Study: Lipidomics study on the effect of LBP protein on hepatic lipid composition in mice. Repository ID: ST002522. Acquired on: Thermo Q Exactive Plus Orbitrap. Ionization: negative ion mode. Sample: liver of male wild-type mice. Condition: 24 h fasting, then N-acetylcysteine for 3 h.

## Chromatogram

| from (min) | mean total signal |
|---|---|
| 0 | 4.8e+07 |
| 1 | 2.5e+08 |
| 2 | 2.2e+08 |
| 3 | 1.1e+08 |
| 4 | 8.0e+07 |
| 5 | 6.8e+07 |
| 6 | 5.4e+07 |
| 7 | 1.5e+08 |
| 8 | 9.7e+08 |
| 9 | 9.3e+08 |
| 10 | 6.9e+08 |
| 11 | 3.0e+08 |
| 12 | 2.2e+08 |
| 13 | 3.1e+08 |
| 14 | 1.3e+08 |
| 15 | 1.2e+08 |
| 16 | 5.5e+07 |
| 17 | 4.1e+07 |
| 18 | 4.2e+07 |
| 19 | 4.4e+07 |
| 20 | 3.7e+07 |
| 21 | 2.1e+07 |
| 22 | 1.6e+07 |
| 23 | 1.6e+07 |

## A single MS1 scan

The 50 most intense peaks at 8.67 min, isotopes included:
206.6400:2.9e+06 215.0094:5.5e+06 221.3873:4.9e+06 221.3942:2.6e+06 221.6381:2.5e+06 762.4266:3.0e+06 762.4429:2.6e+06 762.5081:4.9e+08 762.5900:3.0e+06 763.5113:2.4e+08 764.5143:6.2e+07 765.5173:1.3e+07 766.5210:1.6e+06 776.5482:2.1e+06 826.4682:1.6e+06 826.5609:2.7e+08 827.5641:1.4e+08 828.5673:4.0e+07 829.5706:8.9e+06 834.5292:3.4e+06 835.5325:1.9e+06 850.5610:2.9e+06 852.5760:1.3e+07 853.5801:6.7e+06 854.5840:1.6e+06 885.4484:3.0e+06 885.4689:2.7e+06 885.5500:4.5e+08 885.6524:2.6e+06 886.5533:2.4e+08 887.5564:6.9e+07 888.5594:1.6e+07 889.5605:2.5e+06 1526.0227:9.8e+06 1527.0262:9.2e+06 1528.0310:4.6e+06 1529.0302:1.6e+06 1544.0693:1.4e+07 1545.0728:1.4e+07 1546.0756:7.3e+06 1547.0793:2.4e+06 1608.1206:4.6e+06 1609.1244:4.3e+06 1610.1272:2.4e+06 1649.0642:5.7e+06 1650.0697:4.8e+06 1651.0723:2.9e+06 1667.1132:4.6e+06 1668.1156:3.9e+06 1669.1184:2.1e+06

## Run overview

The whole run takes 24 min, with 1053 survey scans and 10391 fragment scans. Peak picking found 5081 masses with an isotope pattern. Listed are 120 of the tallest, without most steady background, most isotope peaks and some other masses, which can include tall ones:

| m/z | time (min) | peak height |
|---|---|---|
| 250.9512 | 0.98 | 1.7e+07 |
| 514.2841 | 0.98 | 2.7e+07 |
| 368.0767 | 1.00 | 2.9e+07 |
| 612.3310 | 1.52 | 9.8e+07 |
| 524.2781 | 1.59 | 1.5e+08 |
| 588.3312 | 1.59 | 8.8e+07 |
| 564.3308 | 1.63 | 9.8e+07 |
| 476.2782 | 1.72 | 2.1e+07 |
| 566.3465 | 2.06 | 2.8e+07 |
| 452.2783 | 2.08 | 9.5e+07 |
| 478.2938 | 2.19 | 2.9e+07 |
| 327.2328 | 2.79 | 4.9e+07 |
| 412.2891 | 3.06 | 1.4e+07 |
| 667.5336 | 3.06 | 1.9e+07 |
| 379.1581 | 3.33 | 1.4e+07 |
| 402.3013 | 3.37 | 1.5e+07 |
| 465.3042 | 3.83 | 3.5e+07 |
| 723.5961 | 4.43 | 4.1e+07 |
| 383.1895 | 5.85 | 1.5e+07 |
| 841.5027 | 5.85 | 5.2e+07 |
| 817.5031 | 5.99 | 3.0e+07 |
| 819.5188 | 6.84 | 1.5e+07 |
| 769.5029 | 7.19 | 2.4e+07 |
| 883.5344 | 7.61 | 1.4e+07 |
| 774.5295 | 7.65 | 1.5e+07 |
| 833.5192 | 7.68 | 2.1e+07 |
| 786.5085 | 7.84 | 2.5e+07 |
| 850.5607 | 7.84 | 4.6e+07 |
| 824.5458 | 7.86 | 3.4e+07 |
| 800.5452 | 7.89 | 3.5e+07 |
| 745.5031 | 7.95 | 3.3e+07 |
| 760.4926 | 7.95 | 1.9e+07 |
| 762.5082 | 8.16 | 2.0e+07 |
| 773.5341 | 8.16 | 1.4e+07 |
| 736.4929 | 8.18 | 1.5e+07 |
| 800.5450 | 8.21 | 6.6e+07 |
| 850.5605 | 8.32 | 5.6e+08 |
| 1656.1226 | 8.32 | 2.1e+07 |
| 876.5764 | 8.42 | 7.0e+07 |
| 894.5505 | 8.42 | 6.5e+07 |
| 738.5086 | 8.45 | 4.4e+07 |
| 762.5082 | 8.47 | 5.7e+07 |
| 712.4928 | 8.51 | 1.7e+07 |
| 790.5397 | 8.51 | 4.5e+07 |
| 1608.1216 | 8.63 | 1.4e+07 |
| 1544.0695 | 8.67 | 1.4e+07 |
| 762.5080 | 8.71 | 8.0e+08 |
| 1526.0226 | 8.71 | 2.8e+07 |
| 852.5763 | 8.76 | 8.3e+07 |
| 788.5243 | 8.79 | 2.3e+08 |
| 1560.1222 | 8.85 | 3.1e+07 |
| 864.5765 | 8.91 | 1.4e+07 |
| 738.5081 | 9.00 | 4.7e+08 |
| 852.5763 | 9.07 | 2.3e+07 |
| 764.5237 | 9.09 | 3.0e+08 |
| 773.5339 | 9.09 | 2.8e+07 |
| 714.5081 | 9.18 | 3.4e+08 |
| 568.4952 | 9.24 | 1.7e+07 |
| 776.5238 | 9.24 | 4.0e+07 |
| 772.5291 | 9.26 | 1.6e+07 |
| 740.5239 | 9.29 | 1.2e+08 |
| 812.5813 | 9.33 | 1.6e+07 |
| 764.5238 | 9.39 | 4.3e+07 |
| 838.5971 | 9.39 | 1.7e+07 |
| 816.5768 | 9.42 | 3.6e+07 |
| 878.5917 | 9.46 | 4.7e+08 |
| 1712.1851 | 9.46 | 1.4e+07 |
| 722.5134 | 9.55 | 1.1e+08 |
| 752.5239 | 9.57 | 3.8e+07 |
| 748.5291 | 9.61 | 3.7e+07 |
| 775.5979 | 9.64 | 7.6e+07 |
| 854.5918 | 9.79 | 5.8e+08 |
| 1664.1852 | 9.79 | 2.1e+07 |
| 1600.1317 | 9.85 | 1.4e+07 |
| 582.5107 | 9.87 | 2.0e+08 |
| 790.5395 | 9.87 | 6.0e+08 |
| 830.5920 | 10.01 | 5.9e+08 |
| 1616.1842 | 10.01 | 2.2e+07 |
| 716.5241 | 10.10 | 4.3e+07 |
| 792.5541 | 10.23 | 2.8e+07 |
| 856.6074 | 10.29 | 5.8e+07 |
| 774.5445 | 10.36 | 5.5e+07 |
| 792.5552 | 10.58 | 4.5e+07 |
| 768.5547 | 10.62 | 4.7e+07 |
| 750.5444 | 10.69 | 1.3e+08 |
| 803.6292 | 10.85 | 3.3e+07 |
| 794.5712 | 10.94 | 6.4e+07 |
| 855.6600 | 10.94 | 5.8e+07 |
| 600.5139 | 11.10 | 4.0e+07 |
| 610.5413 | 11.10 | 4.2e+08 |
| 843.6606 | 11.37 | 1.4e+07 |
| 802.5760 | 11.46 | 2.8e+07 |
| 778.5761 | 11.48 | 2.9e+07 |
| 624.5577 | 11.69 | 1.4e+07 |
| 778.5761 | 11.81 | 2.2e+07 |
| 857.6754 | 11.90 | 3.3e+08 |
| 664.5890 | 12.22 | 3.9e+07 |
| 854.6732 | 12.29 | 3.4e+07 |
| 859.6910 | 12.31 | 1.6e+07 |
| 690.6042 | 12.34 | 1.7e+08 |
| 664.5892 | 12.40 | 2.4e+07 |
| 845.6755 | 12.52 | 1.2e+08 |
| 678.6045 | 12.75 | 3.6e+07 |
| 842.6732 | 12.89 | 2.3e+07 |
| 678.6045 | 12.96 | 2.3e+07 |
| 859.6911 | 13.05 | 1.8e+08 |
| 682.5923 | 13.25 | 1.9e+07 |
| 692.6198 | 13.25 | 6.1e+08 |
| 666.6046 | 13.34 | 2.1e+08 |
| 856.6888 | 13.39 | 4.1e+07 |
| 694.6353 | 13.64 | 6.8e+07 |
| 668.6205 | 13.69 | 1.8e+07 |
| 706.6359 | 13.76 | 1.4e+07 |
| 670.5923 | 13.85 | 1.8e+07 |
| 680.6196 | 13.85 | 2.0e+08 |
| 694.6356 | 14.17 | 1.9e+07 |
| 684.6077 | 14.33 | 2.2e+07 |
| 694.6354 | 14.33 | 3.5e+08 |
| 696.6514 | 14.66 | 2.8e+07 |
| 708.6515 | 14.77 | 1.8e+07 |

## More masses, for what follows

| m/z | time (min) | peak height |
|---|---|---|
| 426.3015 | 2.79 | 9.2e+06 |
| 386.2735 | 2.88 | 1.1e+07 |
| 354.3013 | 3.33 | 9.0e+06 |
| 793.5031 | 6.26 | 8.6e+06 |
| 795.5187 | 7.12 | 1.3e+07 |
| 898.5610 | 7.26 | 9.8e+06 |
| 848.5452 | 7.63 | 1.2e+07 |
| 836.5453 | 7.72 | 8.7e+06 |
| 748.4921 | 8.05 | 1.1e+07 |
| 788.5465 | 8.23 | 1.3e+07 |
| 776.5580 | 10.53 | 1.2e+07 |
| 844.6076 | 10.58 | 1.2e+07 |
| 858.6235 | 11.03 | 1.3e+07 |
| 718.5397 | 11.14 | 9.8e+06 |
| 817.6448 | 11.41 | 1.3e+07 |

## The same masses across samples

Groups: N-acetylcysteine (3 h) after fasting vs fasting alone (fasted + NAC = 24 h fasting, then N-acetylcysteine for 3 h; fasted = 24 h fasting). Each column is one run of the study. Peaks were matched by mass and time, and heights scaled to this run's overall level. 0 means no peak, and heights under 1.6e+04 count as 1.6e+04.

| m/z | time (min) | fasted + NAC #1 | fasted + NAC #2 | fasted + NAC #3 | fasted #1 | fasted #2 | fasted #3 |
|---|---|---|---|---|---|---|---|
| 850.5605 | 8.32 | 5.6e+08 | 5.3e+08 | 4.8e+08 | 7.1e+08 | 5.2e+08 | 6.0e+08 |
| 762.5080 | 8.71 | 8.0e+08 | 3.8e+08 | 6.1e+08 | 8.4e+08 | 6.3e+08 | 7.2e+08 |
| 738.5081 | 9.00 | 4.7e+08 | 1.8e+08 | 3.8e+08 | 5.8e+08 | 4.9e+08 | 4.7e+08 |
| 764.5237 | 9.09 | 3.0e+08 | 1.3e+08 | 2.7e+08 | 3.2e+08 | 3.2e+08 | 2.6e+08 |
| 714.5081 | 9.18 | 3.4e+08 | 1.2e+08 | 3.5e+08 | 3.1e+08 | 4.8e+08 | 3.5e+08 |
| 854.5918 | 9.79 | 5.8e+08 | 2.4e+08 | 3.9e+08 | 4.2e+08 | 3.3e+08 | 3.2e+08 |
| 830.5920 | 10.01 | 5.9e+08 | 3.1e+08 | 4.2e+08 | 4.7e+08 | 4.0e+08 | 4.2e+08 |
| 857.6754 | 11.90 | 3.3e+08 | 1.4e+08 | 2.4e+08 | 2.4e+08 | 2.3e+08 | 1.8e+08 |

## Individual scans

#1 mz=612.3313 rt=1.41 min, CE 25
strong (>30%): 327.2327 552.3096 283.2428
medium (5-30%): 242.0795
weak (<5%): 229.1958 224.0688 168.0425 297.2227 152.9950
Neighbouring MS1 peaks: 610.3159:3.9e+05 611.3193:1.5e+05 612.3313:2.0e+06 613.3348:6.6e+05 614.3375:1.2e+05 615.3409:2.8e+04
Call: Lipid: LPC 22:6 (C30H50NO7P, [M+HCOO]-). The chain is known only by its carbons and double bonds.
Annotated peaks:
- m/z 229.1958 C17H25-
- m/z 242.0795 C7H17NO6P-
- m/z 283.2428 C21H31-
- m/z 327.2327 C22H31O2-
- m/z 552.3096 C29H47NO7P- loss of C2H4O2

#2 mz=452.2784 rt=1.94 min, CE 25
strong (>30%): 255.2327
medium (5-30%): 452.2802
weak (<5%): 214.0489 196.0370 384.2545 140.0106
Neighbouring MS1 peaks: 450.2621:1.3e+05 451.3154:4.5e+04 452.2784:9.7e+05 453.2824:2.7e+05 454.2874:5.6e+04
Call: Fragments are those of a lysophosphatidylethanolamine. Mass fits LPE 16:0, C21H44NO7P, as [M-H]-.
Annotated peaks:
- m/z 255.2327 C16H31O2-
- m/z 452.2802 precursor

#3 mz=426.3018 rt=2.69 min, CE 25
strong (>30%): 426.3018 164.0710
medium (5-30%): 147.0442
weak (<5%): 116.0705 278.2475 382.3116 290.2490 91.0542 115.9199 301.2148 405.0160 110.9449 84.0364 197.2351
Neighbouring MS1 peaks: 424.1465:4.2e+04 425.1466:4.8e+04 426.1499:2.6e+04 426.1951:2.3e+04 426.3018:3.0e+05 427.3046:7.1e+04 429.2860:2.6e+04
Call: Probably FA 22:6 amide of valine, C27H41NO3, as [M-H]-. A better scan would help confirm this.
Annotated peaks:
- m/z 147.0442 C9H7O2-
- m/z 164.0710 C9H10NO2-
- m/z 290.2490 C19H32NO-
- m/z 382.3116 C26H40NO- loss of CO2
- m/z 426.3018 precursor

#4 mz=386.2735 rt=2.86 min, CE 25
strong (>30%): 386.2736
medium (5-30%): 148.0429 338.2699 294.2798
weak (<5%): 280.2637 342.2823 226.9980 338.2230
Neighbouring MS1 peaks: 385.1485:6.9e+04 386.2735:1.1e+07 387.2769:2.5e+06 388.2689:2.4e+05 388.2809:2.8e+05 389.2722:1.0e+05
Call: Met-C16:0, CCCCCCCCCCCCCCCC(=O)NC(CCSC)C(=O)O or a close isomer (C21H41NO3S, [M-H]-).
Annotated peaks:
- m/z 148.0429 C5H10NO2S-
- m/z 280.2637 C18H34NO-
- m/z 294.2798 C19H36NO- loss of C2H4O2S
- m/z 338.2699 C20H36NO3- loss of CH4S
- m/z 342.2823 C20H40NOS- loss of CO2
- m/z 386.2736 precursor

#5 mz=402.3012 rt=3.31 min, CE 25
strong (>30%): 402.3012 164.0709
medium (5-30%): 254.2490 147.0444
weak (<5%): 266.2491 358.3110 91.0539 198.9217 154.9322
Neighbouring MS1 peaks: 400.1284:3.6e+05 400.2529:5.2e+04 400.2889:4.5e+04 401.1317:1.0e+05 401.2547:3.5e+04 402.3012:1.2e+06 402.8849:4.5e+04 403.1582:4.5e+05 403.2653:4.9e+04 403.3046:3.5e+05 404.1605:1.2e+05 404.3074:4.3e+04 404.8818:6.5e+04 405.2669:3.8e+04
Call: Phe-C16:0, CCCCCCCCCCCCCCCC(=O)NC(Cc1ccccc1)C(=O)O or a close isomer (C25H41NO3, [M-H]-).
Annotated peaks:
- m/z 147.0444 C9H7O2-
- m/z 164.0709 C9H10NO2-
- m/z 254.2490 C16H32NO-
- m/z 266.2491 C17H32NO-
- m/z 402.3012 precursor

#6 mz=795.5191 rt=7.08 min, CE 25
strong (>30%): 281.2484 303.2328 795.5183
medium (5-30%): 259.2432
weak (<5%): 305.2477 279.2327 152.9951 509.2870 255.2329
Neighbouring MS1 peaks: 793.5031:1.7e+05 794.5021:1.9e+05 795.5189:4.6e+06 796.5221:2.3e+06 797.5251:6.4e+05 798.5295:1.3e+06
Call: The fragments point to phosphatidylglycerol (or its isomer BMP): PG 18:1_20:4, C44H77O10P, [M-H]-. Double-bond positions are not determined.
Annotated peaks:
- m/z 259.2432 C19H31-
- m/z 281.2484 C18H33O2-
- m/z 303.2328 C20H31O2-
- m/z 305.2477 C20H33O2-
- m/z 795.5183 precursor

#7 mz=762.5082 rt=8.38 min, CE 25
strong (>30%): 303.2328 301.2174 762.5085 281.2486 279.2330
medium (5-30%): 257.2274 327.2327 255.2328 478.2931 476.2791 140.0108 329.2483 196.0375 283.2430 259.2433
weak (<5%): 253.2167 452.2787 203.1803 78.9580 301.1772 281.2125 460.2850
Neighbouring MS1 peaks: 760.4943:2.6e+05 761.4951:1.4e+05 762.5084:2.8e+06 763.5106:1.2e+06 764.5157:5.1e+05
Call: Fragments are those of a phosphatidylethanolamine. Mass fits PE 38:6, C43H74NO8P, as [M-H]-.
Annotated peaks:
- m/z 140.0108 C2H7NO4P-
- m/z 196.0375 C5H11NO5P-
- m/z 255.2328 C16H31O2-
- m/z 257.2274 C19H29-
- m/z 259.2433 C19H31-
- m/z 279.2330 C18H31O2-
- m/z 281.2486 C18H33O2-
- m/z 283.2430 C21H31-
- m/z 301.2174 C20H29O2-
- m/z 303.2328 C20H31O2-
- m/z 327.2327 C22H31O2-
- m/z 329.2483 C22H33O2-
- m/z 476.2791 C23H43NO7P-
- m/z 478.2931 C23H45NO7P-
- m/z 762.5085 precursor

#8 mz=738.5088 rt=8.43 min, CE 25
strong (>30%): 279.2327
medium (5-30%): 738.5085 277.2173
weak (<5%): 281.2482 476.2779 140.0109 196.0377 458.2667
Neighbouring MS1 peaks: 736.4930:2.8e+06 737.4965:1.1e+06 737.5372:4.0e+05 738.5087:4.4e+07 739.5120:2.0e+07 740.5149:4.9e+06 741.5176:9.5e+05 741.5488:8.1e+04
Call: PE 18:2_18:2, C41H74NO8P, [M-H]-; phosphatidylethanolamine by its class-specific fragments.
Annotated peaks:
- m/z 277.2173 C18H29O2-
- m/z 279.2327 C18H31O2-
- m/z 281.2482 C18H33O2-
- m/z 476.2779 C23H43NO7P-
- m/z 738.5085 precursor

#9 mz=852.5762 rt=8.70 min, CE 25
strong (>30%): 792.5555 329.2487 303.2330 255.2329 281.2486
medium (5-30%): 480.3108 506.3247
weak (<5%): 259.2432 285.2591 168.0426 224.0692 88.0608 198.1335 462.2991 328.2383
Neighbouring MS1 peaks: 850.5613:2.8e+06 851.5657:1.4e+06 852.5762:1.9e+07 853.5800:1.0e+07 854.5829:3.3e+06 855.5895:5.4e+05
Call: Lipid: PC 38:5 (C46H82NO8P, [M+HCOO]-). Sum composition; the individual chains are not resolved.
Annotated peaks:
- m/z 168.0426 C4H11NO4P-
- m/z 255.2329 C16H31O2-
- m/z 259.2432 C19H31-
- m/z 281.2486 C18H33O2-
- m/z 285.2591 C21H33-
- m/z 303.2330 C20H31O2-
- m/z 329.2487 C22H33O2-
- m/z 506.3247 C25H49NO7P-
- m/z 792.5555 C45H79NO8P- loss of C2H4O2

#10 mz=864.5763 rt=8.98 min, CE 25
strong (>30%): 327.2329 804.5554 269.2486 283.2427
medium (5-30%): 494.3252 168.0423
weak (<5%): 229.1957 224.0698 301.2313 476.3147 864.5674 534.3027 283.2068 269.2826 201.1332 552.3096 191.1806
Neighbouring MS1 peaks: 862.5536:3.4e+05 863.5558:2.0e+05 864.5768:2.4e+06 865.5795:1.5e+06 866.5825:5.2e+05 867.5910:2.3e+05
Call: Lipid: PC 17:0_22:6 (C47H82NO8P, [M+HCOO]-).
Annotated peaks:
- m/z 168.0423 C4H11NO4P-
- m/z 229.1957 C17H25-
- m/z 269.2486 C17H33O2-
- m/z 283.2427 C21H31-
- m/z 327.2329 C22H31O2-
- m/z 494.3252 C24H49NO7P-
- m/z 804.5554 C46H79NO8P- loss of C2H4O2
- m/z 864.5674 precursor

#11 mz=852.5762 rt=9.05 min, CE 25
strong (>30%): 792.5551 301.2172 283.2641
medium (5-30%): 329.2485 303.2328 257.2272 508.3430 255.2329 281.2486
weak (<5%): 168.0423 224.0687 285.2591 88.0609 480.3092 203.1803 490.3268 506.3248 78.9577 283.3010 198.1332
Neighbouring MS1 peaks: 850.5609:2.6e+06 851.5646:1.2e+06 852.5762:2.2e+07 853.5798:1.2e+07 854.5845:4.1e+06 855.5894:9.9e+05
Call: PC 18:0_20:5, C46H82NO8P, [M+HCOO]-; phosphatidylcholine by its class-specific fragments.
Annotated peaks:
- m/z 168.0423 C4H11NO4P-
- m/z 255.2329 C16H31O2-
- m/z 257.2272 C19H29-
- m/z 281.2486 C18H33O2-
- m/z 283.2641 C18H35O2-
- m/z 301.2172 C20H29O2-
- m/z 303.2328 C20H31O2-
- m/z 329.2485 C22H33O2-
- m/z 792.5551 C45H79NO8P- loss of C2H4O2

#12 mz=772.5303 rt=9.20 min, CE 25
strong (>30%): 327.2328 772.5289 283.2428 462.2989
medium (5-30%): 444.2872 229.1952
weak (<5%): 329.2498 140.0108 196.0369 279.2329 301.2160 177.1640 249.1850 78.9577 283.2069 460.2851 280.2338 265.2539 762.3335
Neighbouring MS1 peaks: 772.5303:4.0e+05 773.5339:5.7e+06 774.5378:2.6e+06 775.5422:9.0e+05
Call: Lipid PE O-40:8 (C45H76NO7P, [M-H]-), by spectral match. Sum composition; the individual chains are not resolved.
Annotated peaks:
- m/z 140.0108 C2H7NO4P-
- m/z 177.1640 C13H21-
- m/z 196.0369 C5H11NO5P-
- m/z 229.1952 C17H25-
- m/z 265.2539 C18H33O-
- m/z 283.2428 C21H31-
- m/z 327.2328 C22H31O2-
- m/z 444.2872 C23H43NO5P-
- m/z 462.2989 C23H45NO6P-
- m/z 772.5289 precursor

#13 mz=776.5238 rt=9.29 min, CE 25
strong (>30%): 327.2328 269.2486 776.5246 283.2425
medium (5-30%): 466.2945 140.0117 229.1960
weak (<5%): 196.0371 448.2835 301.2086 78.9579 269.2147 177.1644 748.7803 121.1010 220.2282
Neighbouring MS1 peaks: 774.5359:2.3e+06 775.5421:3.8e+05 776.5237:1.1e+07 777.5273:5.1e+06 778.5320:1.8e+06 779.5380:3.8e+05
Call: The fragments point to phosphatidylethanolamine: PE 17:0_22:6, C44H76NO8P, [M-H]-. Chain lengths come from the fragments; sn-positions and double-bond positions are open.
Annotated peaks:
- m/z 140.0117 C2H7NO4P-
- m/z 196.0371 C5H11NO5P-
- m/z 229.1960 C17H25-
- m/z 269.2486 C17H33O2-
- m/z 283.2425 C21H31-
- m/z 327.2328 C22H31O2-
- m/z 448.2835 C22H43NO6P-
- m/z 776.5246 precursor

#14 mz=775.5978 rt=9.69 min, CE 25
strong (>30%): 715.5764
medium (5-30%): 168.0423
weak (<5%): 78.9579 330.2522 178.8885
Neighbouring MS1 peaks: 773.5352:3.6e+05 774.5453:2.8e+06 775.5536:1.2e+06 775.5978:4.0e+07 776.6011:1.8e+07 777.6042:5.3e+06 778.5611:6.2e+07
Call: [M+HCOO]- of SM 36:1;O2, C41H83N2O6P (rule-based lipid annotation). Sum composition; the individual chains are not resolved.
Annotated peaks:
- m/z 168.0423 C4H11NO4P-
- m/z 715.5764 C40H80N2O6P- loss of C2H4O2

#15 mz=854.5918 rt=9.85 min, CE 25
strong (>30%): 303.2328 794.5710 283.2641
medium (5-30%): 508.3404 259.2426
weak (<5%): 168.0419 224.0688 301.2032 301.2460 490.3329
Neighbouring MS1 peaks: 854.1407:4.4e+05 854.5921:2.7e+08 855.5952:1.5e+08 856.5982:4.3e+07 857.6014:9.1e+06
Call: phosphatidylcholine; PC 18:0_20:4; C46H84NO8P; [M+HCOO]-.
Annotated peaks:
- m/z 259.2426 C19H31-
- m/z 283.2641 C18H35O2-
- m/z 303.2328 C20H31O2-
- m/z 508.3404 C25H51NO7P-
- m/z 794.5710 C45H81NO8P- loss of C2H4O2

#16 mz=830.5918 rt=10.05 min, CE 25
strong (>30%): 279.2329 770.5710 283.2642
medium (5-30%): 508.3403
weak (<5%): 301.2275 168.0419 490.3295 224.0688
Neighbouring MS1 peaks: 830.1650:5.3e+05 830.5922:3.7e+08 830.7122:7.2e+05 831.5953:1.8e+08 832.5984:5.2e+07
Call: Level 3: PC 18:0_18:2 | C44H84NO8P | [M+HCOO]-. Double-bond positions are not determined.
Annotated peaks:
- m/z 279.2329 C18H31O2-
- m/z 283.2642 C18H35O2-
- m/z 508.3403 C25H51NO7P-
- m/z 770.5710 C43H81NO8P- loss of C2H4O2

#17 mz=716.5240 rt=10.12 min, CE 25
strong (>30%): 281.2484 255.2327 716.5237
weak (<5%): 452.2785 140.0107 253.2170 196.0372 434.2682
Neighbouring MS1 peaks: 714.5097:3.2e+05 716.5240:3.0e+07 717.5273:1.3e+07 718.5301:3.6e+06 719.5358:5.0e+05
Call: Lipid: PE 16:0_18:1 (C39H76NO8P, [M-H]-).
Annotated peaks:
- m/z 255.2327 C16H31O2-
- m/z 281.2484 C18H33O2-
- m/z 452.2785 C21H43NO7P-
- m/z 716.5237 precursor

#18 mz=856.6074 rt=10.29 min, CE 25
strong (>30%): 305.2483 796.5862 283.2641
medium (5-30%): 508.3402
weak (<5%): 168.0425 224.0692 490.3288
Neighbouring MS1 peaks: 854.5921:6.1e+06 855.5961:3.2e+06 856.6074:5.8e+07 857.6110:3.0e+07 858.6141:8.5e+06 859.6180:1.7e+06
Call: Lipid: PC 18:0_20:3 (C46H86NO8P, [M+HCOO]-).
Annotated peaks:
- m/z 283.2641 C18H35O2-
- m/z 305.2483 C20H33O2-
- m/z 508.3402 C25H51NO7P-
- m/z 796.5862 C45H83NO8P- loss of C2H4O2

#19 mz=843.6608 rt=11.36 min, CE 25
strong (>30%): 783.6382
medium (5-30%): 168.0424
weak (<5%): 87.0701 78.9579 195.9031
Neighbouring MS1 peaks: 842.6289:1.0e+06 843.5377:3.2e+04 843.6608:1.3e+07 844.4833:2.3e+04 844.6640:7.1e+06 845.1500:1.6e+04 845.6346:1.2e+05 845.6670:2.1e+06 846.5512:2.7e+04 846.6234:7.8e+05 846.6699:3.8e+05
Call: SM 41:2;O2, C46H91N2O6P, [M+HCOO]-; sphingomyelin by its class-specific fragments. Sum composition; the individual chains are not resolved.
Annotated peaks:
- m/z 168.0424 C4H11NO4P-
- m/z 783.6382 C45H88N2O6P- loss of C2H4O2

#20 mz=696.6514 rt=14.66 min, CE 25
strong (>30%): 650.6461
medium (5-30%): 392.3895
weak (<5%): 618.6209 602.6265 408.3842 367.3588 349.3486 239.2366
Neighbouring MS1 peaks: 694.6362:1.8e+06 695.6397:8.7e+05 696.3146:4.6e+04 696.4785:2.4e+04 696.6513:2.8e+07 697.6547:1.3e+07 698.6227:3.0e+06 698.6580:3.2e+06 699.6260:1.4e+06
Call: C42H85NO3, [M+HCOO]-: Cer 42:0;O2 or an isomer (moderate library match).
Annotated peaks:
- m/z 367.3588 C24H47O2-
- m/z 392.3895 C26H50NO-
- m/z 408.3842 C26H50NO2-
- m/z 650.6461 C42H84NO3- loss of CH2O2

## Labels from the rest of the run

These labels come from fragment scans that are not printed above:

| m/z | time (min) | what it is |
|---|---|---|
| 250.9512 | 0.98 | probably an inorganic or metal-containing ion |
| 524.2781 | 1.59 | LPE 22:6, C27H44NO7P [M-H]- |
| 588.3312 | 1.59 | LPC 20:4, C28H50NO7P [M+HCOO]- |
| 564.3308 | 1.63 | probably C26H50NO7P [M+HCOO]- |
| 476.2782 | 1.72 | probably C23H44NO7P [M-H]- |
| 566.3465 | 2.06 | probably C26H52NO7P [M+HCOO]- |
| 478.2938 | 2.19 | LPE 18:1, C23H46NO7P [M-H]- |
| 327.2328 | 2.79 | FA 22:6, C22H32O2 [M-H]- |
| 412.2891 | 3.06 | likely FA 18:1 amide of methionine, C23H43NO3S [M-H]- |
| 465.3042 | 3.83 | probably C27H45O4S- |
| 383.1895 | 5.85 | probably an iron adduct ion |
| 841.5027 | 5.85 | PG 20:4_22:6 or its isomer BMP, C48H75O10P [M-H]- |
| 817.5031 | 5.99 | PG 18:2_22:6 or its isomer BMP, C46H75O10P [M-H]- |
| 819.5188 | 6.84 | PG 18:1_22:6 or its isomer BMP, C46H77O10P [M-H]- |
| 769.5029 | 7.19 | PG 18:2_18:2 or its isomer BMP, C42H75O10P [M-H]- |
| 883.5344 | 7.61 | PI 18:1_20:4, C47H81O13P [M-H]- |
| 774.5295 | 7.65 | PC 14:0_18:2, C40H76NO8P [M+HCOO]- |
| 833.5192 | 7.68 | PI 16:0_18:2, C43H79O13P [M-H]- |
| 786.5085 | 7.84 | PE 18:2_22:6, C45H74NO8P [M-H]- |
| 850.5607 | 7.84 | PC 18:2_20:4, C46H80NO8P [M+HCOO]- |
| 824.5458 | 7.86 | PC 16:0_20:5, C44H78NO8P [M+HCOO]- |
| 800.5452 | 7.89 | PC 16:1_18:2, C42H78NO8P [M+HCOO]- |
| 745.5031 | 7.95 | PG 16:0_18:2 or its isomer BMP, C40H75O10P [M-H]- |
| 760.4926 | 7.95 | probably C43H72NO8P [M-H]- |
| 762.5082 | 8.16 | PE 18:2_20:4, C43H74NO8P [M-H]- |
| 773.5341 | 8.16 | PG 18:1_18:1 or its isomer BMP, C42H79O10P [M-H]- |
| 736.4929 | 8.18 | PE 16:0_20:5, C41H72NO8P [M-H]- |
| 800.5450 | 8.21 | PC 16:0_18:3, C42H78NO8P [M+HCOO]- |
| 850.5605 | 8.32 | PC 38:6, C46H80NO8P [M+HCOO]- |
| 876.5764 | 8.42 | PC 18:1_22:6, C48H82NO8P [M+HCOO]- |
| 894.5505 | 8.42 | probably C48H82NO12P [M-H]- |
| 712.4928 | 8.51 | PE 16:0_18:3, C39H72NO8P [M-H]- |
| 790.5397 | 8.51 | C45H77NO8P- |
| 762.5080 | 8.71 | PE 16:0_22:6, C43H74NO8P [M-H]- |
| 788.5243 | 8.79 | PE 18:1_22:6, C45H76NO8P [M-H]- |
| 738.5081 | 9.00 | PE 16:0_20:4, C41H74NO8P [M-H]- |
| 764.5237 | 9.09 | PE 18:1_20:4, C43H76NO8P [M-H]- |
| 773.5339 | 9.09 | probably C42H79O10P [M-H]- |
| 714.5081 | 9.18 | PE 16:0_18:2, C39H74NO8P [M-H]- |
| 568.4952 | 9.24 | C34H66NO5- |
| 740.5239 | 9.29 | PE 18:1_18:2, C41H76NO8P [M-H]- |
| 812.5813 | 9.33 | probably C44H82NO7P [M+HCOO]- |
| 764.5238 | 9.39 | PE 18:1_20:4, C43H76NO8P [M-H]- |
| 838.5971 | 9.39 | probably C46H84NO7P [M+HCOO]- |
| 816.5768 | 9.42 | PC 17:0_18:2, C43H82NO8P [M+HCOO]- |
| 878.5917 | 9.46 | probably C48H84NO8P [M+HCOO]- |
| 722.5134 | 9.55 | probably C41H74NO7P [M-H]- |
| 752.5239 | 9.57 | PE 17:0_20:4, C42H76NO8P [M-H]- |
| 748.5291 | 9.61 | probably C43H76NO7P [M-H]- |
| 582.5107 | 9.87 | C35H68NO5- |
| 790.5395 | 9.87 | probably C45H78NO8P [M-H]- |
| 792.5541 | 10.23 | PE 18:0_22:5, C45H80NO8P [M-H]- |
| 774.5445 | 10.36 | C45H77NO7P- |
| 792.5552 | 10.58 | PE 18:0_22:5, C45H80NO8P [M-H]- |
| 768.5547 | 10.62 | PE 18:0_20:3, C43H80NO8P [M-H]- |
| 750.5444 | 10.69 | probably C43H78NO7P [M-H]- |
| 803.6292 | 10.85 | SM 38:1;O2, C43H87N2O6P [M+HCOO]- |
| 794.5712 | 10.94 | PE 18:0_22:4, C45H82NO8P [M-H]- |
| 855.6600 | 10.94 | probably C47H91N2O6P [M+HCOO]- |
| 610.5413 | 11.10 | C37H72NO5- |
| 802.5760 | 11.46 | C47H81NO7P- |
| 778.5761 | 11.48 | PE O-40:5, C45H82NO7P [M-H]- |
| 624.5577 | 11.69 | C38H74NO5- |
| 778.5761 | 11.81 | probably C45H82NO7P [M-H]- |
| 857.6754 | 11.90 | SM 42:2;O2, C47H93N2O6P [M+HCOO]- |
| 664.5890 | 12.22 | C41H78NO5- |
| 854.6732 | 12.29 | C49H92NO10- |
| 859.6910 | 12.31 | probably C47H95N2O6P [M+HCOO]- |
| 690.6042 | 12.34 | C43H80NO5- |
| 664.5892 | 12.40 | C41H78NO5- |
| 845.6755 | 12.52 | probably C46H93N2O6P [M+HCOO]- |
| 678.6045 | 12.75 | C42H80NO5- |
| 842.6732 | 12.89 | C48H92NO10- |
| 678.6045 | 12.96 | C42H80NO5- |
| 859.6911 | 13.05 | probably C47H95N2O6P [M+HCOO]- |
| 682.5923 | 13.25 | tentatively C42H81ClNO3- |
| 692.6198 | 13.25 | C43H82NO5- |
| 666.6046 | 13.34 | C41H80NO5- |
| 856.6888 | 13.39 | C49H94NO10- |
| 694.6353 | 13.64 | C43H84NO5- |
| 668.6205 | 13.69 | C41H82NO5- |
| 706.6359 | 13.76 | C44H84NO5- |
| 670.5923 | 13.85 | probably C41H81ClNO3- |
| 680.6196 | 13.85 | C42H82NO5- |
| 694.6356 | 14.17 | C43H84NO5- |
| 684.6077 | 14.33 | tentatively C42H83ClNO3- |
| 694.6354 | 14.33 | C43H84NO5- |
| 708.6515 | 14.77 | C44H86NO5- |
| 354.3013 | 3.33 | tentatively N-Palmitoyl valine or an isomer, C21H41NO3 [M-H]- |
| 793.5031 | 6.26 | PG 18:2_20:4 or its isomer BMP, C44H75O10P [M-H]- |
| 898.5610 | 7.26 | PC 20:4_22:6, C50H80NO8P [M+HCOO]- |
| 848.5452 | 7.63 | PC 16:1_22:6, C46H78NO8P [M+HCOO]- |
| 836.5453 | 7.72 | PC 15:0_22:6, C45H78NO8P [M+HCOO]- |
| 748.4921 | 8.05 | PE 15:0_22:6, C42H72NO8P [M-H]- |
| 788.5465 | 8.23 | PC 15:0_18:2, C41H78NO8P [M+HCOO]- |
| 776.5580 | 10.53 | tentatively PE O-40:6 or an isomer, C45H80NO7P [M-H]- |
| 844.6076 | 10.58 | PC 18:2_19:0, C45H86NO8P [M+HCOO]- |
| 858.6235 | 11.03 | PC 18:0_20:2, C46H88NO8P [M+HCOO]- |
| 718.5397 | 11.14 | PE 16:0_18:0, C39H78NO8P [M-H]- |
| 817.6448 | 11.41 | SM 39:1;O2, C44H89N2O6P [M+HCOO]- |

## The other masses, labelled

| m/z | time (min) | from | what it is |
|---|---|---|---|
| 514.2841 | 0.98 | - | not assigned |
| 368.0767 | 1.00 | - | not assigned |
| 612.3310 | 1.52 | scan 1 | LPC 22:6, C30H50NO7P [M+HCOO]- |
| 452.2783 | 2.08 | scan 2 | LPE 16:0, C21H44NO7P [M-H]- |
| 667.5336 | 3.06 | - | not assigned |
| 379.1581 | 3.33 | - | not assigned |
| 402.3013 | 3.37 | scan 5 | Phe-C16:0 or an isomer, C25H41NO3 [M-H]- |
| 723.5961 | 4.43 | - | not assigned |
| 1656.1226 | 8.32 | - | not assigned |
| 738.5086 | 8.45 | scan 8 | PE 18:2_18:2, C41H74NO8P [M-H]- |
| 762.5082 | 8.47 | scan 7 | PE 38:6, C43H74NO8P [M-H]- |
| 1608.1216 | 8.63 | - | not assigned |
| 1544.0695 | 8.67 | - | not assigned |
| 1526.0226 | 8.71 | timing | probably [2M-H]- of the molecule that gives 762.5080 (PE 16:0_22:6) |
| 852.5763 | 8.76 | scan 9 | PC 38:5, C46H82NO8P [M+HCOO]- |
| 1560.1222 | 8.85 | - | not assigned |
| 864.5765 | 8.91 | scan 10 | PC 17:0_22:6, C47H82NO8P [M+HCOO]- |
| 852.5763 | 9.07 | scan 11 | PC 18:0_20:5, C46H82NO8P [M+HCOO]- |
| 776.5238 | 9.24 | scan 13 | PE 17:0_22:6, C44H76NO8P [M-H]- |
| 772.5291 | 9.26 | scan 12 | putatively PE O-40:8, C45H76NO7P [M-H]- |
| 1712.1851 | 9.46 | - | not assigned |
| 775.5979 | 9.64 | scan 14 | SM 36:1;O2, C41H83N2O6P [M+HCOO]- |
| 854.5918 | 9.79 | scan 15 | PC 18:0_20:4, C46H84NO8P [M+HCOO]- |
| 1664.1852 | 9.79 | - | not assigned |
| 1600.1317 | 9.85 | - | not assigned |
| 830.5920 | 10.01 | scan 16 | PC 18:0_18:2, C44H84NO8P [M+HCOO]- |
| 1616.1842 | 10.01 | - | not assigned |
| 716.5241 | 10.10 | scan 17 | PE 16:0_18:1, C39H76NO8P [M-H]- |
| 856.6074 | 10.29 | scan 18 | PC 18:0_20:3, C46H86NO8P [M+HCOO]- |
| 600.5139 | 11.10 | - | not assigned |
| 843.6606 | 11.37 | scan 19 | SM 41:2;O2, C46H91N2O6P [M+HCOO]- |
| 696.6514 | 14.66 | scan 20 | tentatively Cer 42:0;O2 or an isomer, C42H85NO3 [M+HCOO]- |
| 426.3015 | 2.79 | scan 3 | likely FA 22:6 amide of valine, C27H41NO3 [M-H]- |
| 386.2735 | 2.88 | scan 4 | Met-C16:0 or an isomer, C21H41NO3S [M-H]- |
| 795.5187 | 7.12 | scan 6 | PG 18:1_20:4 or its isomer BMP, C44H77O10P [M-H]- |

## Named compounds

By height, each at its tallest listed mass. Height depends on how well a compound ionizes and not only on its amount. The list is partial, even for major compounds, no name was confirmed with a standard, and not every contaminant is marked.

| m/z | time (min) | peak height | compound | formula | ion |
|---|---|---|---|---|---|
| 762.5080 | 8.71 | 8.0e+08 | PE 16:0_22:6 | C43H74NO8P | [M-H]- |
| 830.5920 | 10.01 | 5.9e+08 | PC 18:0_18:2 | C44H84NO8P | [M+HCOO]- |
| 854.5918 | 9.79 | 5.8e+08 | PC 18:0_20:4 | C46H84NO8P | [M+HCOO]- |
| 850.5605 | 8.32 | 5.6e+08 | PC 38:6 | C46H80NO8P | [M+HCOO]- |
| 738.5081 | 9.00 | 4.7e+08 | PE 16:0_20:4 | C41H74NO8P | [M-H]- |
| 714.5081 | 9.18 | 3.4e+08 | PE 16:0_18:2 | C39H74NO8P | [M-H]- |
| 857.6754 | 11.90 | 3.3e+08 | SM 42:2;O2 | C47H93N2O6P | [M+HCOO]- |
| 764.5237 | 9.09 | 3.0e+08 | PE 18:1_20:4 | C43H76NO8P | [M-H]- |
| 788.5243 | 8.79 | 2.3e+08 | PE 18:1_22:6 | C45H76NO8P | [M-H]- |
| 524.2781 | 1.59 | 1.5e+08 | LPE 22:6 | C27H44NO7P | [M-H]- |
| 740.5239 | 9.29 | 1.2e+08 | PE 18:1_18:2 | C41H76NO8P | [M-H]- |
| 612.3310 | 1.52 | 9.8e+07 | LPC 22:6 | C30H50NO7P | [M+HCOO]- |
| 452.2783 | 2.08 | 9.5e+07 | LPE 16:0 | C21H44NO7P | [M-H]- |
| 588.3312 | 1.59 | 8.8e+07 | LPC 20:4 | C28H50NO7P | [M+HCOO]- |
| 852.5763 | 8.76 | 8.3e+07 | PC 38:5 | C46H82NO8P | [M+HCOO]- |
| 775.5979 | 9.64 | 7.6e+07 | SM 36:1;O2 | C41H83N2O6P | [M+HCOO]- |
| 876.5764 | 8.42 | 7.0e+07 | PC 18:1_22:6 | C48H82NO8P | [M+HCOO]- |
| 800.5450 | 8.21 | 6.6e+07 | PC 16:0_18:3 | C42H78NO8P | [M+HCOO]- |
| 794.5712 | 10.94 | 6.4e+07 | PE 18:0_22:4 | C45H82NO8P | [M-H]- |
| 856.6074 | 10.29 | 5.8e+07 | PC 18:0_20:3 | C46H86NO8P | [M+HCOO]- |
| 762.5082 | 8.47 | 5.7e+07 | PE 38:6 | C43H74NO8P | [M-H]- |
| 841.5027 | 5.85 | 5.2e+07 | PG 20:4_22:6 or its isomer BMP | C48H75O10P | [M-H]- |
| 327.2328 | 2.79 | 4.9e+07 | FA 22:6 | C22H32O2 | [M-H]- |
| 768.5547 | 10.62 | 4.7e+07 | PE 18:0_20:3 | C43H80NO8P | [M-H]- |
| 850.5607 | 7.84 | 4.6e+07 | PC 18:2_20:4 | C46H80NO8P | [M+HCOO]- |
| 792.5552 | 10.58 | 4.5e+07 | PE 18:0_22:5 | C45H80NO8P | [M-H]- |
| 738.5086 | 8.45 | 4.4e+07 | PE 18:2_18:2 | C41H74NO8P | [M-H]- |
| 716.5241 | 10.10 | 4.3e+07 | PE 16:0_18:1 | C39H76NO8P | [M-H]- |
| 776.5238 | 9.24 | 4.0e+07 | PE 17:0_22:6 | C44H76NO8P | [M-H]- |
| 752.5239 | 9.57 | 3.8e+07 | PE 17:0_20:4 | C42H76NO8P | [M-H]- |
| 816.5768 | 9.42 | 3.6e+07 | PC 17:0_18:2 | C43H82NO8P | [M+HCOO]- |
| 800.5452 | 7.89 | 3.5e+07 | PC 16:1_18:2 | C42H78NO8P | [M+HCOO]- |
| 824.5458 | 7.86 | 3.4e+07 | PC 16:0_20:5 | C44H78NO8P | [M+HCOO]- |
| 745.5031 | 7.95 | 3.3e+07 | PG 16:0_18:2 or its isomer BMP | C40H75O10P | [M-H]- |
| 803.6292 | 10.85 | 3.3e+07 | SM 38:1;O2 | C43H87N2O6P | [M+HCOO]- |
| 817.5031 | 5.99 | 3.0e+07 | PG 18:2_22:6 or its isomer BMP | C46H75O10P | [M-H]- |
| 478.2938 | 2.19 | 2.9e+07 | LPE 18:1 | C23H46NO7P | [M-H]- |
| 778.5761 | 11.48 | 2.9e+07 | PE O-40:5 | C45H82NO7P | [M-H]- |
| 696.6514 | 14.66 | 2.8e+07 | tentatively Cer 42:0;O2 or an isomer | C42H85NO3 | [M+HCOO]- |
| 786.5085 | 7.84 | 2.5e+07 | PE 18:2_22:6 | C45H74NO8P | [M-H]- |
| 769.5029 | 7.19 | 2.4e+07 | PG 18:2_18:2 or its isomer BMP | C42H75O10P | [M-H]- |
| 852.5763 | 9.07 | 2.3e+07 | PC 18:0_20:5 | C46H82NO8P | [M+HCOO]- |
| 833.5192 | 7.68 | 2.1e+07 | PI 16:0_18:2 | C43H79O13P | [M-H]- |
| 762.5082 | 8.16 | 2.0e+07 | PE 18:2_20:4 | C43H74NO8P | [M-H]- |
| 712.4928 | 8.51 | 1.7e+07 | PE 16:0_18:3 | C39H72NO8P | [M-H]- |
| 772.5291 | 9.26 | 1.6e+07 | putatively PE O-40:8 | C45H76NO7P | [M-H]- |
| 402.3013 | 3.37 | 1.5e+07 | Phe-C16:0 or an isomer | C25H41NO3 | [M-H]- |
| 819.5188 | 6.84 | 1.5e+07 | PG 18:1_22:6 or its isomer BMP | C46H77O10P | [M-H]- |
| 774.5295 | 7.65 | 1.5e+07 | PC 14:0_18:2 | C40H76NO8P | [M+HCOO]- |
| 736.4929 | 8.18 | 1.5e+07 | PE 16:0_20:5 | C41H72NO8P | [M-H]- |
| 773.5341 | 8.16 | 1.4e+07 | PG 18:1_18:1 or its isomer BMP | C42H79O10P | [M-H]- |
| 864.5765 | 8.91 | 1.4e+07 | PC 17:0_22:6 | C47H82NO8P | [M+HCOO]- |
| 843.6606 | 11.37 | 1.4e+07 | SM 41:2;O2 | C46H91N2O6P | [M+HCOO]- |
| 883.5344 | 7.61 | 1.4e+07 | PI 18:1_20:4 | C47H81O13P | [M-H]- |
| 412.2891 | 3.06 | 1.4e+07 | likely FA 18:1 amide of methionine | C23H43NO3S | [M-H]- |
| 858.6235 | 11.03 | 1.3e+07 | PC 18:0_20:2 | C46H88NO8P | [M+HCOO]- |
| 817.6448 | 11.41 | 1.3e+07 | SM 39:1;O2 | C44H89N2O6P | [M+HCOO]- |
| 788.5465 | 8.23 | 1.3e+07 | PC 15:0_18:2 | C41H78NO8P | [M+HCOO]- |
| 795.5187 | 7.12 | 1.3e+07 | PG 18:1_20:4 or its isomer BMP | C44H77O10P | [M-H]- |
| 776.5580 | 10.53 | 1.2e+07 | tentatively PE O-40:6 or an isomer | C45H80NO7P | [M-H]- |
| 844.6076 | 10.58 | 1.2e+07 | PC 18:2_19:0 | C45H86NO8P | [M+HCOO]- |
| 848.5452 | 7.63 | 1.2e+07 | PC 16:1_22:6 | C46H78NO8P | [M+HCOO]- |
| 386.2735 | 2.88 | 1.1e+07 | Met-C16:0 or an isomer | C21H41NO3S | [M-H]- |
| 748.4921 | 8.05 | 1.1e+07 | PE 15:0_22:6 | C42H72NO8P | [M-H]- |
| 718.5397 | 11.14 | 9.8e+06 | PE 16:0_18:0 | C39H78NO8P | [M-H]- |
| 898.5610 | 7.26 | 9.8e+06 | PC 20:4_22:6 | C50H80NO8P | [M+HCOO]- |
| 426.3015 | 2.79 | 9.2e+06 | likely FA 22:6 amide of valine | C27H41NO3 | [M-H]- |
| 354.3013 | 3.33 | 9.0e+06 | tentatively N-Palmitoyl valine or an isomer | C21H41NO3 | [M-H]- |
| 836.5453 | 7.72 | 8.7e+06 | PC 15:0_22:6 | C45H78NO8P | [M+HCOO]- |
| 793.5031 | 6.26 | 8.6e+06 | PG 18:2_20:4 or its isomer BMP | C44H75O10P | [M-H]- |

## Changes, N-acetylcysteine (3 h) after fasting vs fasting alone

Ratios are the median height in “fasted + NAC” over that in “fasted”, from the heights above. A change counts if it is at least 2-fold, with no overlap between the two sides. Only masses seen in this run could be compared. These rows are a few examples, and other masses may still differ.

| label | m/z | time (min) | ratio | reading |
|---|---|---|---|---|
| PC 18:0_20:4, C46H84NO8P [M+HCOO]- | 854.5918 | 9.79 | 1.2 | not clearly different |
| SM 42:2;O2, C47H93N2O6P [M+HCOO]- | 857.6754 | 11.90 | 1 | not clearly different |
| PC 18:0_18:2, C44H84NO8P [M+HCOO]- | 830.5920 | 10.01 | 1 | not clearly different |
| PE 16:0_18:2, C39H74NO8P [M-H]- | 714.5081 | 9.18 | 0.97 | not clearly different |
| PC 38:6, C46H80NO8P [M+HCOO]- | 850.5605 | 8.32 | 0.88 | not clearly different |
| PE 16:0_22:6, C43H74NO8P [M-H]- | 762.5080 | 8.71 | 0.85 | not clearly different |
| PE 18:1_20:4, C43H76NO8P [M-H]- | 764.5237 | 9.09 | 0.84 | not clearly different |
| PE 16:0_20:4, C41H74NO8P [M-H]- | 738.5081 | 9.00 | 0.78 | not clearly different |